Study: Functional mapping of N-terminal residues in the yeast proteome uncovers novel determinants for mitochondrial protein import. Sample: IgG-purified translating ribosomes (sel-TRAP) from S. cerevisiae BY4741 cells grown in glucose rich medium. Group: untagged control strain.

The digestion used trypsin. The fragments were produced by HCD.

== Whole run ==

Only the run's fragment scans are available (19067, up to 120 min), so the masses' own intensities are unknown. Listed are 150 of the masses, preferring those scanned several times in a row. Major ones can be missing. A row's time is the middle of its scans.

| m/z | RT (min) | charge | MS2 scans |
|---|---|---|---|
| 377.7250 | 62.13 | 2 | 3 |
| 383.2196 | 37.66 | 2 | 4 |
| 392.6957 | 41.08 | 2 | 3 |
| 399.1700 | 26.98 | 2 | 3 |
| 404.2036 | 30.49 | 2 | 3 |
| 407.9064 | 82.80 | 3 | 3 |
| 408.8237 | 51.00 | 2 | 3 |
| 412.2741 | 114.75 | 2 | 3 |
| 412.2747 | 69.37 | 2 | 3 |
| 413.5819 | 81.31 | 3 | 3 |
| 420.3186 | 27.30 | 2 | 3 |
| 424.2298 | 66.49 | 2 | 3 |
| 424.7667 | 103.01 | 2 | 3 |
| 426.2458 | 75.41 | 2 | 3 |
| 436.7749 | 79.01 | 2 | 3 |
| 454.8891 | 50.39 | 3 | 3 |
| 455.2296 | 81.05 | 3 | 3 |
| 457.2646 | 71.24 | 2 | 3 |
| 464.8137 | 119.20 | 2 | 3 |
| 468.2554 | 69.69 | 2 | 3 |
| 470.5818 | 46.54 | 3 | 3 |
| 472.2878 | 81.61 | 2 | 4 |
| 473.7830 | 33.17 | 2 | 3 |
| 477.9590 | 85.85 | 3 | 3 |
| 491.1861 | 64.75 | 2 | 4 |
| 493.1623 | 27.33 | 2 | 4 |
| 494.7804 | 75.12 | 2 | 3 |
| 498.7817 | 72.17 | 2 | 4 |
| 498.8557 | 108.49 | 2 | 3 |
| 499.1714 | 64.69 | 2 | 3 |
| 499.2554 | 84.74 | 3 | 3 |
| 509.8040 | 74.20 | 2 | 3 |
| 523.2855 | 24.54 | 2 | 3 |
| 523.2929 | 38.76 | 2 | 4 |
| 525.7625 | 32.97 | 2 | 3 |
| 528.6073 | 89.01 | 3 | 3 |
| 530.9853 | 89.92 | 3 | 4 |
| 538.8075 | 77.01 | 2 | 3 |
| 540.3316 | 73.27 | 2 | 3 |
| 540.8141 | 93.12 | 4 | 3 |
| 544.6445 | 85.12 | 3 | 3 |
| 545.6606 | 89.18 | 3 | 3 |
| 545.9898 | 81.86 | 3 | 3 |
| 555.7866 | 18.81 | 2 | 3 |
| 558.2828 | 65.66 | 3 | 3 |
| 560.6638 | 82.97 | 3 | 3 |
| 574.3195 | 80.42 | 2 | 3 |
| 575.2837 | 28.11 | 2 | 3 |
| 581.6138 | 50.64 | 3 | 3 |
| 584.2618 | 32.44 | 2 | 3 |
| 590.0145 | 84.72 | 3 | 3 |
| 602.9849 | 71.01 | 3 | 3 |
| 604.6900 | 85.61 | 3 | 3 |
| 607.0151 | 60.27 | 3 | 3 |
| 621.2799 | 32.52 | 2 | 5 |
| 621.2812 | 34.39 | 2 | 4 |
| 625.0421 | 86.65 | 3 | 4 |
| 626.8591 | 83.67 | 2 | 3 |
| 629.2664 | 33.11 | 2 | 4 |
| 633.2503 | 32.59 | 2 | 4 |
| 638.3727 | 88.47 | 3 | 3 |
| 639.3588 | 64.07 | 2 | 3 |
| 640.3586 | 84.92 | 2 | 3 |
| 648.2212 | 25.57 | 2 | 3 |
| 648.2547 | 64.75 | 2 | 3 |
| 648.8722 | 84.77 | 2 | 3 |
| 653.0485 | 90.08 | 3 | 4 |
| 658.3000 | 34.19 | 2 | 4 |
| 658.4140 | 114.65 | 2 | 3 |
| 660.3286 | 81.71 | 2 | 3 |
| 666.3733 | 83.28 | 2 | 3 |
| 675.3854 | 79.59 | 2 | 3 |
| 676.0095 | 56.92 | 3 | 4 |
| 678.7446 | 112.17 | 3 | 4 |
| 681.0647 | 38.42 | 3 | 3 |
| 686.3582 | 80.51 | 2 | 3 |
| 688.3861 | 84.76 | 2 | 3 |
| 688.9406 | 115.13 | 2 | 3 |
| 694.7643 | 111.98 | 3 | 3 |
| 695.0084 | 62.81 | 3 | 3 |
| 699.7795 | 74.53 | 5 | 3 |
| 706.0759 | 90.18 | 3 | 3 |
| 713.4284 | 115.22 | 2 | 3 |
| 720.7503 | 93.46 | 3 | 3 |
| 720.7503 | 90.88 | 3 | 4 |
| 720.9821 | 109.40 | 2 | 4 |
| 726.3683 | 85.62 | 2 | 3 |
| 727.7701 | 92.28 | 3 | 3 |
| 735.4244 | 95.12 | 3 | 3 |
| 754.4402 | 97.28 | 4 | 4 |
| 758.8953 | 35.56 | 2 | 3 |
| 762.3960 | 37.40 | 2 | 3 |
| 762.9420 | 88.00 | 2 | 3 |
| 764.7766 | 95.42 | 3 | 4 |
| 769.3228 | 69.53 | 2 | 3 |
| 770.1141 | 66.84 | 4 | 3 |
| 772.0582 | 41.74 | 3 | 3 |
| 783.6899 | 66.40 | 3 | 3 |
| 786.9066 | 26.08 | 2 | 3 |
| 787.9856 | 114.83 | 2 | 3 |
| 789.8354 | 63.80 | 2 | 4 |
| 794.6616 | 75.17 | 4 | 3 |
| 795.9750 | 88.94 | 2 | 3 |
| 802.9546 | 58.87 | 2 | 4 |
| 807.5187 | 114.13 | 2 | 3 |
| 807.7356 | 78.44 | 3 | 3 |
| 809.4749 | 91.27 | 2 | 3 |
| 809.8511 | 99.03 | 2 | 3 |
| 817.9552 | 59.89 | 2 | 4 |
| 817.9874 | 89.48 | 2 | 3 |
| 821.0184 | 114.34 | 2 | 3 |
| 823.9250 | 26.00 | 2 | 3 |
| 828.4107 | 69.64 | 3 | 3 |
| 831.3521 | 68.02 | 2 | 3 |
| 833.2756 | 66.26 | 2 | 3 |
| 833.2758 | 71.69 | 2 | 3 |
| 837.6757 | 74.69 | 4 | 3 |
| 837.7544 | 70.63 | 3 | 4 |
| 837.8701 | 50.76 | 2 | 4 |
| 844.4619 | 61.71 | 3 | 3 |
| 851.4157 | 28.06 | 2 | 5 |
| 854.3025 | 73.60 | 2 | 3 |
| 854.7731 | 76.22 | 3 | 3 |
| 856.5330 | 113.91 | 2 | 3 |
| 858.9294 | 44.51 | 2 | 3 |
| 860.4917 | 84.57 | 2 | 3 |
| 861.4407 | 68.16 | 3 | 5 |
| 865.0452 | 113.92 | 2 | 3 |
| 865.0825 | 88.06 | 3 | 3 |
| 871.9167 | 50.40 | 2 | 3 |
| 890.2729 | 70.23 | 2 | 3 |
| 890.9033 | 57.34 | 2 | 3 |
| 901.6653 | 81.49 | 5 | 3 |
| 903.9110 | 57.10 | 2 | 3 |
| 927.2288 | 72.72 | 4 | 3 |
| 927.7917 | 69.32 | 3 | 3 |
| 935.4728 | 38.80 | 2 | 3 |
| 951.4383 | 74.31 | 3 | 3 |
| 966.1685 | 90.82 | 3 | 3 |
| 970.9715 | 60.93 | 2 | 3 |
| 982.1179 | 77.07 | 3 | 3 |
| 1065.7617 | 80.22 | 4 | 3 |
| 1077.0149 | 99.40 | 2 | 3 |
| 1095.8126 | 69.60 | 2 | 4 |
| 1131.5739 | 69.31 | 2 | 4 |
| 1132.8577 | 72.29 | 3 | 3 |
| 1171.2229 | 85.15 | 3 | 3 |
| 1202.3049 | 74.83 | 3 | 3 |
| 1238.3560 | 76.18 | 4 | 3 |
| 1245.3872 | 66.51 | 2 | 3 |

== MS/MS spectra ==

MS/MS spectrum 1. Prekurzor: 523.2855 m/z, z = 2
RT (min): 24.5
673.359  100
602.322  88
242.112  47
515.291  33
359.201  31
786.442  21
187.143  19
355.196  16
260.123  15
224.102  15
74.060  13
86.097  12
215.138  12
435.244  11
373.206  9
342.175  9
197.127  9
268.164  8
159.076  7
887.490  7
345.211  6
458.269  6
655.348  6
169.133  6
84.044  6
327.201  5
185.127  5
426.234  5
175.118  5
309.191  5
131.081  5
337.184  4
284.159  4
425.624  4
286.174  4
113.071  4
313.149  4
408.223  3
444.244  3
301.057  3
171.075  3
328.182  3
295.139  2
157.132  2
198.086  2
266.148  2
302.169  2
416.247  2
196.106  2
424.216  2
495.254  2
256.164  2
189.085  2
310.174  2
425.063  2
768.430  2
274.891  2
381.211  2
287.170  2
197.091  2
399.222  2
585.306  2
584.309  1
Rank 1: ASTLASGVPSR
Match confidence: 99%
Peak assignments: 74.060: T immonium | 86.097: L/I immonium | 131.081: a2 | 157.132: int(LA-CO) | 159.076: b2 | 169.133: int(VP-CO) | 171.075: int(ST-H2O) | 175.118: y1 | 185.127: int(LA) | 187.143: int(TL-CO) | 189.085: int(ST) | 197.127: int(VP) | 215.138: int(TL) | 242.112: b3-H2O | 260.123: b3 | 266.148: int(VPS-H2O) | 268.164: int(TLA-H2O) | 284.159: int(VPS) | 286.174: int(TLA) | 302.169: int(STL) | 328.182: y7-H2O++ | 337.184: y7++ | 342.175: y3-NH3 | 345.211: a4 | 355.196: b4-H2O | 359.201: y3 | 373.206: b4 | 416.247: a5 | 426.234: b5-H2O | 435.244: y9-H2O++ | 444.244: b5 | 458.269: y4 | 515.291: y5 | 584.309: y6-H2O | 602.322: y6 | 655.348: y7-H2O | 673.359: y7 | 768.430: y8-H2O | 786.442: y8 | 887.490: y9

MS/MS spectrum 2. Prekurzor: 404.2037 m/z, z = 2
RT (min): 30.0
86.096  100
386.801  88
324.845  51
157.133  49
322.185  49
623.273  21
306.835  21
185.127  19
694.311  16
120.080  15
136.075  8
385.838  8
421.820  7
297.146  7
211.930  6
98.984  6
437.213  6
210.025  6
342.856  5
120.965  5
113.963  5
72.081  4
Rank 1: LAADDFR
Match confidence: 95%
Protein: Keratin, type I cytoskeletal 10 (KRT10, P13645, Homo sapiens) (or a close relative), a common contaminant
Peak assignments: 86.096: L/I immonium | 120.080: F immonium | 157.133: a2 | 185.127: b2 | 322.185: y2 | 437.213: y3 | 623.273: y5 | 694.311: y6

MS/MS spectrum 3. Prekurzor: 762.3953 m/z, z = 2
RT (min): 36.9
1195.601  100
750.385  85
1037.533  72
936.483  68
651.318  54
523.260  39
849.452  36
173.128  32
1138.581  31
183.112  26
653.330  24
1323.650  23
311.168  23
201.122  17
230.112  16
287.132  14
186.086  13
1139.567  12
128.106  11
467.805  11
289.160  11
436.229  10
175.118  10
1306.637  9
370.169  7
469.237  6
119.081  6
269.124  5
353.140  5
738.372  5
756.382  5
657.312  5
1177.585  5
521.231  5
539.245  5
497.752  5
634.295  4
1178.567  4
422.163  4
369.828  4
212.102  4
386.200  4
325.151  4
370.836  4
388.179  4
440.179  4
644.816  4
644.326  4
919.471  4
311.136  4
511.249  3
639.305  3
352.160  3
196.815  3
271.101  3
Rank 1: VTQGTTSVVQSFNR
Match confidence: 99%
Peak assignments: 173.128: a2 | 175.118: y1 | 183.112: b2-H2O | 186.086: int(QG) | 201.122: b2 | 212.102: int(TQ-H2O) | 230.112: int(TQ) | 269.124: int(TQG-H2O) | 287.132: int(TQG) | 289.160: y2 | 311.168: b3-H2O | 386.200: b4 | 388.179: int(TQGT) | 436.229: y3 | 469.237: b5-H2O | 523.260: y4 | 634.295: y5-NH3 | 651.318: y5 | 653.330: y12-H2O++ | 657.312: b7-H2O | 750.385: y6 | 756.382: b8-H2O | 849.452: y7 | 936.483: y8 | 1037.533: y9 | 1138.581: y10 | 1177.585: y11-H2O | 1178.567: y11-NH3 | 1195.601: y11 | 1306.637: y12-NH3 | 1323.650: y12

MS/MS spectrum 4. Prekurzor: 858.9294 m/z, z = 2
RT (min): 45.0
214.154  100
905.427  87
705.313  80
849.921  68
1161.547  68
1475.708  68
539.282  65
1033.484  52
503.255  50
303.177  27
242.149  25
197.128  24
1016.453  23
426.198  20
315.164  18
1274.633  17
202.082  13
Rank 1: QISNLQQSISDAEQR
Match confidence: 99%
Protein: Keratin, type II cytoskeletal 1 (KRT1, P04264, Homo sapiens) (or a close relative), a common contaminant
Peak assignments: 202.082: int(SN) | 214.154: a2 | 242.149: b2 | 303.177: y2 | 315.164: int(ISN) | 426.198: b4-NH3 | 503.255: y4 | 539.282: b5-NH3 | 705.313: y6 | 849.921: precursor-H2O++ | 905.427: y8 | 1016.453: y9-NH3 | 1033.484: y9 | 1161.547: y10 | 1274.633: y11 | 1475.708: y13

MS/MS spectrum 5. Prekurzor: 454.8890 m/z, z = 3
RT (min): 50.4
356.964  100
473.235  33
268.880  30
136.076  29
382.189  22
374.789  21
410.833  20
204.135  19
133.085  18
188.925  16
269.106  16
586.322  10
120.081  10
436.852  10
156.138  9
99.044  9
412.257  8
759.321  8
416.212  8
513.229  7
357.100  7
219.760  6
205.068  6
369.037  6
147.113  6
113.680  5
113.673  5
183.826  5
Rank 1: MHLMYTLGPDGK
Match confidence: 99%
Protein: H/ACA ribonucleoprotein complex subunit NOP10 (NOP10, Q6Q547)
Peak assignments: 136.076: Y immonium | 147.113: y1 | 204.135: y2 | 269.106: b2 | 382.189: b3 | 416.212: y4 | 473.235: y5 | 513.229: b4 | 586.322: y6 | 759.321: b6-H2O

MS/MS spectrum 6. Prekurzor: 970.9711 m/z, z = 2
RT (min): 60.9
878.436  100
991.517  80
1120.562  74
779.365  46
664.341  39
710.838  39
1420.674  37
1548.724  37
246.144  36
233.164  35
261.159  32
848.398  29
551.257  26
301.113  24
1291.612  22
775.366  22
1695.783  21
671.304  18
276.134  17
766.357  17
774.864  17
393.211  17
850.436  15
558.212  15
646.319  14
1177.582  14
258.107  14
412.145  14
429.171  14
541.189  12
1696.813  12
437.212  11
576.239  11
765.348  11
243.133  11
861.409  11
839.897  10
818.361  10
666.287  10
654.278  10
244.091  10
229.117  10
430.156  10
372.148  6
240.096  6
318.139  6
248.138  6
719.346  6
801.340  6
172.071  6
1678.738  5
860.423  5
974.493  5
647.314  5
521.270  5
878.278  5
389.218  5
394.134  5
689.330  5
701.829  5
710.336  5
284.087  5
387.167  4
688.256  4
Rank 1: LGEHNIDVLEGNEQFIN
Match confidence: 99%
Protein: Trypsin (P00761, Sus scrofa), a common contaminant
Peak assignments: 172.071: int(GN) | 229.117: y2-NH3 | 233.164: int(FI-CO) | 240.096: int(EQ-H2O) | 243.133: int(LE) | 244.091: int(NE) | 246.144: y2 | 248.138: int(QF-CO) | 258.107: int(EQ) | 261.159: int(FI) | 276.134: int(QF) | 301.113: int(EGN) | 372.148: int(NEQ) | 389.218: int(QFI) | 393.211: y3 | 429.171: int(GNEQ) | 430.156: int(EGNE) | 437.212: b4 | 521.270: y4 | 551.257: b5 | 646.319: b12++ | 647.314: b6-NH3 | 664.341: b6 | 701.829: b13-H2O++ | 710.838: b13++ | 766.357: b14-NH3++ | 774.864: b14++ | 775.366: b14++ iso1 | 779.365: b7 | 839.897: b15-NH3++ | 848.398: b15++ | 850.436: a8 | 860.423: b8-H2O | 861.409: b8-NH3 | 878.436: b8 | 974.493: b9-NH3 | 991.517: b9 | 1120.562: b10 | 1177.582: b11 | 1291.612: b12 | 1420.674: b13 | 1548.724: b14 | 1695.783: b15

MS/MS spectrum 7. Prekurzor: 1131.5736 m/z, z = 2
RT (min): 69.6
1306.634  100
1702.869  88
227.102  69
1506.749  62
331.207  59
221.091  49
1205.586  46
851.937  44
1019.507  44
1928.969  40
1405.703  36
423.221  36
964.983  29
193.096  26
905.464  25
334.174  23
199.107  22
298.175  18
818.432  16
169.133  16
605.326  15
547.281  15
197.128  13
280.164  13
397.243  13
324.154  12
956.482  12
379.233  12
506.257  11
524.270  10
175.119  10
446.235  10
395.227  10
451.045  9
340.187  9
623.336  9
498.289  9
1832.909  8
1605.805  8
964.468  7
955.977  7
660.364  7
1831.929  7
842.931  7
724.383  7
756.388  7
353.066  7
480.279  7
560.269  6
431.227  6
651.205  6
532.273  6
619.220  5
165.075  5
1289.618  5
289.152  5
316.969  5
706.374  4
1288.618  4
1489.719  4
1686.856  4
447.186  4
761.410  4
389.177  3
Rank 1: GYLPEPVTVTWNSGTLTN[Deamidated]GVR
Match confidence: 99%
Peak assignments: 169.133: int(PV-CO) | 175.119: y1 | 193.096: a2 | 197.128: int(PV) | 199.107: int(PE-CO) | 221.091: b2 | 227.102: int(PE) | 280.164: int(PVT-H2O) | 298.175: int(PVT) | 324.154: int(PEP) | 331.207: y3 | 334.174: b3 | 340.187: int(LPE) | 397.243: int(PVTV) | 423.221: int(PEPV) | 431.227: b4 | 446.235: y4 | 498.289: int(PVTVT) | 524.270: int(PEPVT) | 532.273: a5 | 547.281: y5 | 560.269: b5 | 623.336: int(PEPVTV) | 660.364: y6 | 756.388: b7 | 761.410: y7 | 818.432: y8 | 842.931: y16-H2O++ | 851.937: y16++ | 905.464: y9 | 955.977: y18-H2O++ | 956.482: y18-H2O++ iso1 | 964.983: y18++ | 1019.507: y10 | 1205.586: y11 | 1288.618: y12-H2O | 1289.618: y12-NH3 | 1306.634: y12 | 1405.703: y13 | 1489.719: y14-NH3 | 1506.749: y14 | 1605.805: y15 | 1702.869: y16 | 1928.969: y18

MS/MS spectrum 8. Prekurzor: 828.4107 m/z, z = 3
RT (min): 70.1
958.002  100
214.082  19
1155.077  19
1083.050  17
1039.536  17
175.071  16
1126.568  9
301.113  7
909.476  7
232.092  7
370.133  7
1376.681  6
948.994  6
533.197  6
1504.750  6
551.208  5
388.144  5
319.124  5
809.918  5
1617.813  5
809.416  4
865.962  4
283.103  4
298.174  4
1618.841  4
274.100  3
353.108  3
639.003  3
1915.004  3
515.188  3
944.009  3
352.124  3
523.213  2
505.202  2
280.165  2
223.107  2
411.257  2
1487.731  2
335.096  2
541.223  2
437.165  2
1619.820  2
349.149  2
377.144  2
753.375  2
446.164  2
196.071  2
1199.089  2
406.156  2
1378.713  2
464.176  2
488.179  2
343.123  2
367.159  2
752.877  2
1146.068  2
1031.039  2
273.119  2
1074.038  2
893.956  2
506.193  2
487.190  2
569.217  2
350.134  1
Rank 1: SSGSSNIPQSPSVRSTSSFSNLTR
Match confidence: 60%
Protein: Kinesin-like protein KIP2 (KIP2, P28743), if the peptide is right
Peak assignments: 175.071: b2 | 214.082: b3-H2O | 232.092: b3 | 301.113: b4-H2O | 319.124: b4 | 349.149: int(FSN) | 388.144: b5-H2O | 406.156: b5 | 1039.536: y19++ | 1074.038: y20-H2O++ | 1083.050: y20++ | 1126.568: y21++

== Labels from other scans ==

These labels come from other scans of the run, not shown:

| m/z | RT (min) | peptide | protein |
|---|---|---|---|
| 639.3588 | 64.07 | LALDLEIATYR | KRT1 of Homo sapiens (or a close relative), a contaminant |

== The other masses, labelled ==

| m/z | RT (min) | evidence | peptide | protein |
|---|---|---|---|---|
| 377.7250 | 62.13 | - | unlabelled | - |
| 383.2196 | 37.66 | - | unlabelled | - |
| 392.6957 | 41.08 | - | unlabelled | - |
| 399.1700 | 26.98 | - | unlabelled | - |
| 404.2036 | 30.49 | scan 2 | LAADDFR | KRT10 of Homo sapiens (or a close relative), a contaminant |
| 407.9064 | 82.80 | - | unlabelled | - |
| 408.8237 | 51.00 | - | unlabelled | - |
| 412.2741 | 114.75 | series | likely an ethoxylated polymer, one of a series with steps of C2H4O | - |
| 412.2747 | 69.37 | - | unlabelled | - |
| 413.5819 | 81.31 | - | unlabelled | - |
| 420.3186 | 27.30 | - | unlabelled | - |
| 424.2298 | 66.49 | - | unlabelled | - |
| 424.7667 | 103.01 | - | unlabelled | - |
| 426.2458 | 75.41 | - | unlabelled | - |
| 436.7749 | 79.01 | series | likely an ethoxylated polymer, one of a series with steps of C2H4O | - |
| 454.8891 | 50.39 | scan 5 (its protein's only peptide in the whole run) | MHLMYTLGPDGK | NOP10 (rests on one peptide) |
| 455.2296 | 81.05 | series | likely an ethoxylated polymer, one of a series with steps of C2H4O | - |
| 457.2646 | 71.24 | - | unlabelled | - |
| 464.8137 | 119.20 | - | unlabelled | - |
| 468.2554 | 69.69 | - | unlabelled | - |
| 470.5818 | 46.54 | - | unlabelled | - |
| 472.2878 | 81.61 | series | likely an ethoxylated polymer, one of a series with steps of C2H4O | - |
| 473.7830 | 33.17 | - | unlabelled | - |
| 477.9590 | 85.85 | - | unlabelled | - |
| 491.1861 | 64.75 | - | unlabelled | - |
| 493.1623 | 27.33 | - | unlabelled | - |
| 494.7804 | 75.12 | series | likely an ethoxylated polymer, one of a series with steps of C2H4O | - |
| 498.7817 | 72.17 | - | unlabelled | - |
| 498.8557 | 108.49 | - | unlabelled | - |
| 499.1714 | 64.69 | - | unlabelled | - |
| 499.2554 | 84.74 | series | likely an ethoxylated polymer, one of a series with steps of C2H4O | - |
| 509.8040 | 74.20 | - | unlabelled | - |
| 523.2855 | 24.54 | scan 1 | ASTLASGVPSR | - |
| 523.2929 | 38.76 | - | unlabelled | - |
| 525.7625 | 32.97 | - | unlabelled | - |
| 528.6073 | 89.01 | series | likely an ethoxylated polymer, one of a series with steps of C2H4O | - |
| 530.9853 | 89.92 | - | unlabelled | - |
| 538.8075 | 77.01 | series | likely an ethoxylated polymer, one of a series with steps of C2H4O | - |
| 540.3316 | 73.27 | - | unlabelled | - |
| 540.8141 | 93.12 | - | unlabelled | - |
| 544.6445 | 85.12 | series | likely an ethoxylated polymer, one of a series with steps of C2H4O | - |
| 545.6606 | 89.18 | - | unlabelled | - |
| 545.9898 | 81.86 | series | likely an ethoxylated polymer, one of a series with steps of C2H4O | - |
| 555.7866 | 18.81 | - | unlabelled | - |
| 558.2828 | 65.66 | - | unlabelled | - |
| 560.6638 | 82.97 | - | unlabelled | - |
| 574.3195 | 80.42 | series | likely an ethoxylated polymer, one of a series with steps of C2H4O | - |
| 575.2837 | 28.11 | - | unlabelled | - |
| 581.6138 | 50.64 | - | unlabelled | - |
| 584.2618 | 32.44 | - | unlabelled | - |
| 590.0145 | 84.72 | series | likely an ethoxylated polymer, one of a series with steps of C2H4O | - |
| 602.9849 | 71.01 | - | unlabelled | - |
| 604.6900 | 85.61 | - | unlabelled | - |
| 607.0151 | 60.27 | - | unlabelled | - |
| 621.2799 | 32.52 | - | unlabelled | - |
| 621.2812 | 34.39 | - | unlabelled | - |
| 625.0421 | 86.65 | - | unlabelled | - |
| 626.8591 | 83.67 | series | likely an ethoxylated polymer, one of a series with steps of C2H4O | - |
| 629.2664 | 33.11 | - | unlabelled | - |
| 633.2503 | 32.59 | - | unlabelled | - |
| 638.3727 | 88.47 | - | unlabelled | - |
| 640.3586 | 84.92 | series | likely an ethoxylated polymer, one of a series with steps of C2H4O | - |
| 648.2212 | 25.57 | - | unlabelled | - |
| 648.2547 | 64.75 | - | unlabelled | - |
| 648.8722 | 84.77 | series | likely an ethoxylated polymer, one of a series with steps of C2H4O | - |
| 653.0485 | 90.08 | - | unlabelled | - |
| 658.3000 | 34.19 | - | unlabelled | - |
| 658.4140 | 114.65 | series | likely an ethoxylated polymer, one of a series with steps of C2H4O | - |
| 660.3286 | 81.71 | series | likely an ethoxylated polymer, one of a series with steps of C2H4O | - |
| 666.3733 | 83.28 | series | likely an ethoxylated polymer, one of a series with steps of C2H4O | - |
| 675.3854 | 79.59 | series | likely an ethoxylated polymer, one of a series with steps of C2H4O | - |
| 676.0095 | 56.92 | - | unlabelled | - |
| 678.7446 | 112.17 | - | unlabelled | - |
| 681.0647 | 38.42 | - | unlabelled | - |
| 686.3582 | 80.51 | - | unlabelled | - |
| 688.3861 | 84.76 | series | likely an ethoxylated polymer, one of a series with steps of C2H4O | - |
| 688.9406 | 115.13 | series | likely an ethoxylated polymer, one of a series with steps of C2H4O | - |
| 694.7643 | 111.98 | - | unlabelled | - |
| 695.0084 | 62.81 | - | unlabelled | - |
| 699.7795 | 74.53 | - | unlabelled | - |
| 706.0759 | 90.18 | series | likely an ethoxylated polymer, one of a series with steps of C2H4O | - |
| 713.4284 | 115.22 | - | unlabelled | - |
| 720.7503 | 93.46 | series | likely an ethoxylated polymer, one of a series with steps of C2H4O | - |
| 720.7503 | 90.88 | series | likely an ethoxylated polymer, one of a series with steps of C2H4O | - |
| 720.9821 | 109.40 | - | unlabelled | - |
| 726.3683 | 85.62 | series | likely an ethoxylated polymer, one of a series with steps of C2H4O | - |
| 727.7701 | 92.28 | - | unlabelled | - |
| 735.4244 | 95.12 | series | likely an ethoxylated polymer, one of a series with steps of C2H4O | - |
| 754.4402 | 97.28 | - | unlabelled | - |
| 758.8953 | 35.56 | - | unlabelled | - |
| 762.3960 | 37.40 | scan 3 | VTQGTTSVVQSFNR | - |
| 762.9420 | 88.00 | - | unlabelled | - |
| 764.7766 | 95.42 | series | likely an ethoxylated polymer, one of a series with steps of C2H4O | - |
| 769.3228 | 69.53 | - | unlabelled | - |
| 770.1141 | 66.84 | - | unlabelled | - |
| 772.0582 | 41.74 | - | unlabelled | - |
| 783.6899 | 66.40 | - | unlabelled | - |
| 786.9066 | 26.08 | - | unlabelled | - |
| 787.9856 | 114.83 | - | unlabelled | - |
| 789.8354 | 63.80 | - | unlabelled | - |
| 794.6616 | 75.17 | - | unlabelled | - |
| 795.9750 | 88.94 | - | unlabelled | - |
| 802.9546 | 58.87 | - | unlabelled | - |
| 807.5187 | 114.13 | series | likely an ethoxylated polymer, one of a series with steps of C2H4O | - |
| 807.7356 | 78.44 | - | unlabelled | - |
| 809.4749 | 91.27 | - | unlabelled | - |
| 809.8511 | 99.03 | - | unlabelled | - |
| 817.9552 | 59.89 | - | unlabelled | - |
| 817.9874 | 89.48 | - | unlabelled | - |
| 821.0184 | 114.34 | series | likely an ethoxylated polymer, one of a series with steps of C2H4O | - |
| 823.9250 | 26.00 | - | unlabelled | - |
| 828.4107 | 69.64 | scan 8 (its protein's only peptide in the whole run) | SSGSSNIPQSPSVRSTSSFSNLTR (uncertain) | KIP2, if the peptide is right (rests on one peptide) |
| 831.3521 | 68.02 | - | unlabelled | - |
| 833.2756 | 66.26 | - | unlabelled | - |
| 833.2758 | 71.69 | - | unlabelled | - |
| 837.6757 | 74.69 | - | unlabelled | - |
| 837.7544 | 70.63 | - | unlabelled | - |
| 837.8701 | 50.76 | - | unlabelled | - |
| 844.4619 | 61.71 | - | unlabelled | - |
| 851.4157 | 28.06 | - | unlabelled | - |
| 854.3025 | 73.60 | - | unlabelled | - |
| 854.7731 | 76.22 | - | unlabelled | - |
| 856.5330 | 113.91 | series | likely an ethoxylated polymer, one of a series with steps of C2H4O | - |
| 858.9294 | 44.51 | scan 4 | QISNLQQSISDAEQR | KRT1 of Homo sapiens (or a close relative), a contaminant |
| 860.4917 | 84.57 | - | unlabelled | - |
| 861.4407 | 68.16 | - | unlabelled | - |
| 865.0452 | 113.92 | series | likely an ethoxylated polymer, one of a series with steps of C2H4O | - |
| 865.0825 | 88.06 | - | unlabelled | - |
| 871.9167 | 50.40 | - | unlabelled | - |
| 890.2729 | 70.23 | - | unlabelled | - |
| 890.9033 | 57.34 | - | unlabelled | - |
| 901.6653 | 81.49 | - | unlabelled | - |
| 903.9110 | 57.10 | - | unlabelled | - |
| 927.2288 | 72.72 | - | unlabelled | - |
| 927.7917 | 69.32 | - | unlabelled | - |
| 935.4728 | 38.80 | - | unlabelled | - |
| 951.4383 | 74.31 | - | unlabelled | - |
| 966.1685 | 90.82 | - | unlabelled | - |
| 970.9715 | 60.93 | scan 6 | LGEHNIDVLEGNEQFIN | Trypsin (P00761) of Sus scrofa, a contaminant |
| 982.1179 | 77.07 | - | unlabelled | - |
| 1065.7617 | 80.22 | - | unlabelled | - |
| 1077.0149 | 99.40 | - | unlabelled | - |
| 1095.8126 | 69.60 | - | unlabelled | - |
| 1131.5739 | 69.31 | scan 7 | GYLPEPVTVTWNSGTLTN[Deamidated]GVR | - |
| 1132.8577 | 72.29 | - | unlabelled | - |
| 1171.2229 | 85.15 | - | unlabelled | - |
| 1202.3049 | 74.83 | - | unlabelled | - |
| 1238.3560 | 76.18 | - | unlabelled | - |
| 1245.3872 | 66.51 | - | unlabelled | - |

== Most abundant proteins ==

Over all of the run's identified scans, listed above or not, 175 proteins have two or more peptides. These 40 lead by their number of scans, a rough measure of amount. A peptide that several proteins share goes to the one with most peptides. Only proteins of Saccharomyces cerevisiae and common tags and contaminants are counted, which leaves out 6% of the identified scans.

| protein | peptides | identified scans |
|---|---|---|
| Trypsin (P00761, Sus scrofa), a common contaminant | 13 | 66 |
| Keratin, type II cytoskeletal 1 (KRT1, P04264, Homo sapiens), a common contaminant | 21 | 49 |
| Nucleolar protein 58 (NOP58, Q12499) | 16 | 40 |
| Keratin, type I cytoskeletal 9 (KRT9, P35527, Homo sapiens), a common contaminant | 20 | 34 |
| Nucleolar protein 56 (NOP56, Q12460) | 15 | 31 |
| Small ribosomal subunit protein RACK1 (ASC1, P38011) | 15 | 28 |
| Large ribosomal subunit protein uL4A (RPL4A, P10664) (or a close relative) | 9 | 27 |
| Keratin, type I cytoskeletal 10 (KRT10, P13645, Homo sapiens), a common contaminant | 15 | 23 |
| Nuclear localization sequence-binding protein (NSR1, P27476) | 12 | 23 |
| H/ACA ribonucleoprotein complex subunit CBF5 (CBF5, P33322) | 11 | 23 |
| rRNA 2'-O-methyltransferase fibrillarin (NOP1, P15646) | 9 | 23 |
| Elongation factor 1-alpha (TEF1, P02994) | 8 | 21 |
| Ribosome-associated molecular chaperone SSB2 (SSB2, P40150) | 13 | 19 |
| Large ribosomal subunit protein eL6A (RPL6A, Q02326) (or a close relative) | 7 | 18 |
| Small ribosomal subunit protein uS15 (RPS13, P05756) | 8 | 17 |
| Large ribosomal subunit protein uL3 (RPL3, P14126) | 8 | 16 |
| Large ribosomal subunit protein uL10 (RPP0, P05317) | 8 | 16 |
| Small ribosomal subunit protein uS13A (RPS18A, P0CX55) | 6 | 16 |
| Large ribosomal subunit protein uL30A (RPL7A, P05737) (or a close relative) | 8 | 15 |
| Small ribosomal subunit protein uS5 (RPS2, P25443) | 6 | 15 |
| Large ribosomal subunit protein eL15A (RPL15A, P05748) | 5 | 15 |
| Polyadenylate-binding protein, cytoplasmic and nuclear (PAB1, P04147) | 12 | 14 |
| Glyceraldehyde-3-phosphate dehydrogenase 3 (TDH3, P00359) | 9 | 14 |
| Small ribosomal subunit protein eS1A (RPS1A, P33442) | 9 | 14 |
| Small ribosomal subunit protein eS12 (RPS12, P48589) | 6 | 14 |
| Small ribosomal subunit protein eS21A (RPS21A, P0C0V8) | 5 | 14 |
| Large ribosomal subunit protein P2B (RPP2B, P02400) | 5 | 14 |
| Large ribosomal subunit protein eL8B (RPL8B, P29453) | 8 | 13 |
| Small ribosomal subunit protein uS3 (RPS3, P05750) | 7 | 13 |
| Small ribosomal subunit protein eS7A (RPS7A, P26786) | 7 | 13 |
| ATP-dependent RNA helicase DED1 (DED1, P06634) | 11 | 12 |
| 1,3-beta-glucan synthase component FKS1 (FKS1, P38631) | 10 | 12 |
| Heat shock protein SSA2 (SSA2, P10592) | 10 | 12 |
| Phosphoglycerate mutase 1 (GPM1, P00950) | 8 | 12 |
| Large ribosomal subunit protein P2A (RPP2A, P05319) | 6 | 12 |
| Large ribosomal subunit protein uL15 (RPL28, P02406) | 5 | 12 |
| Protein SCP160 (SCP160, P06105) | 11 | 11 |
| Small ribosomal subunit protein uS7 (RPS5, P26783) | 8 | 11 |
| Large ribosomal subunit protein uL13A (RPL16A, P26784) | 6 | 11 |
| Large ribosomal subunit protein eL14A (RPL14A, P36105) (or a close relative) | 5 | 11 |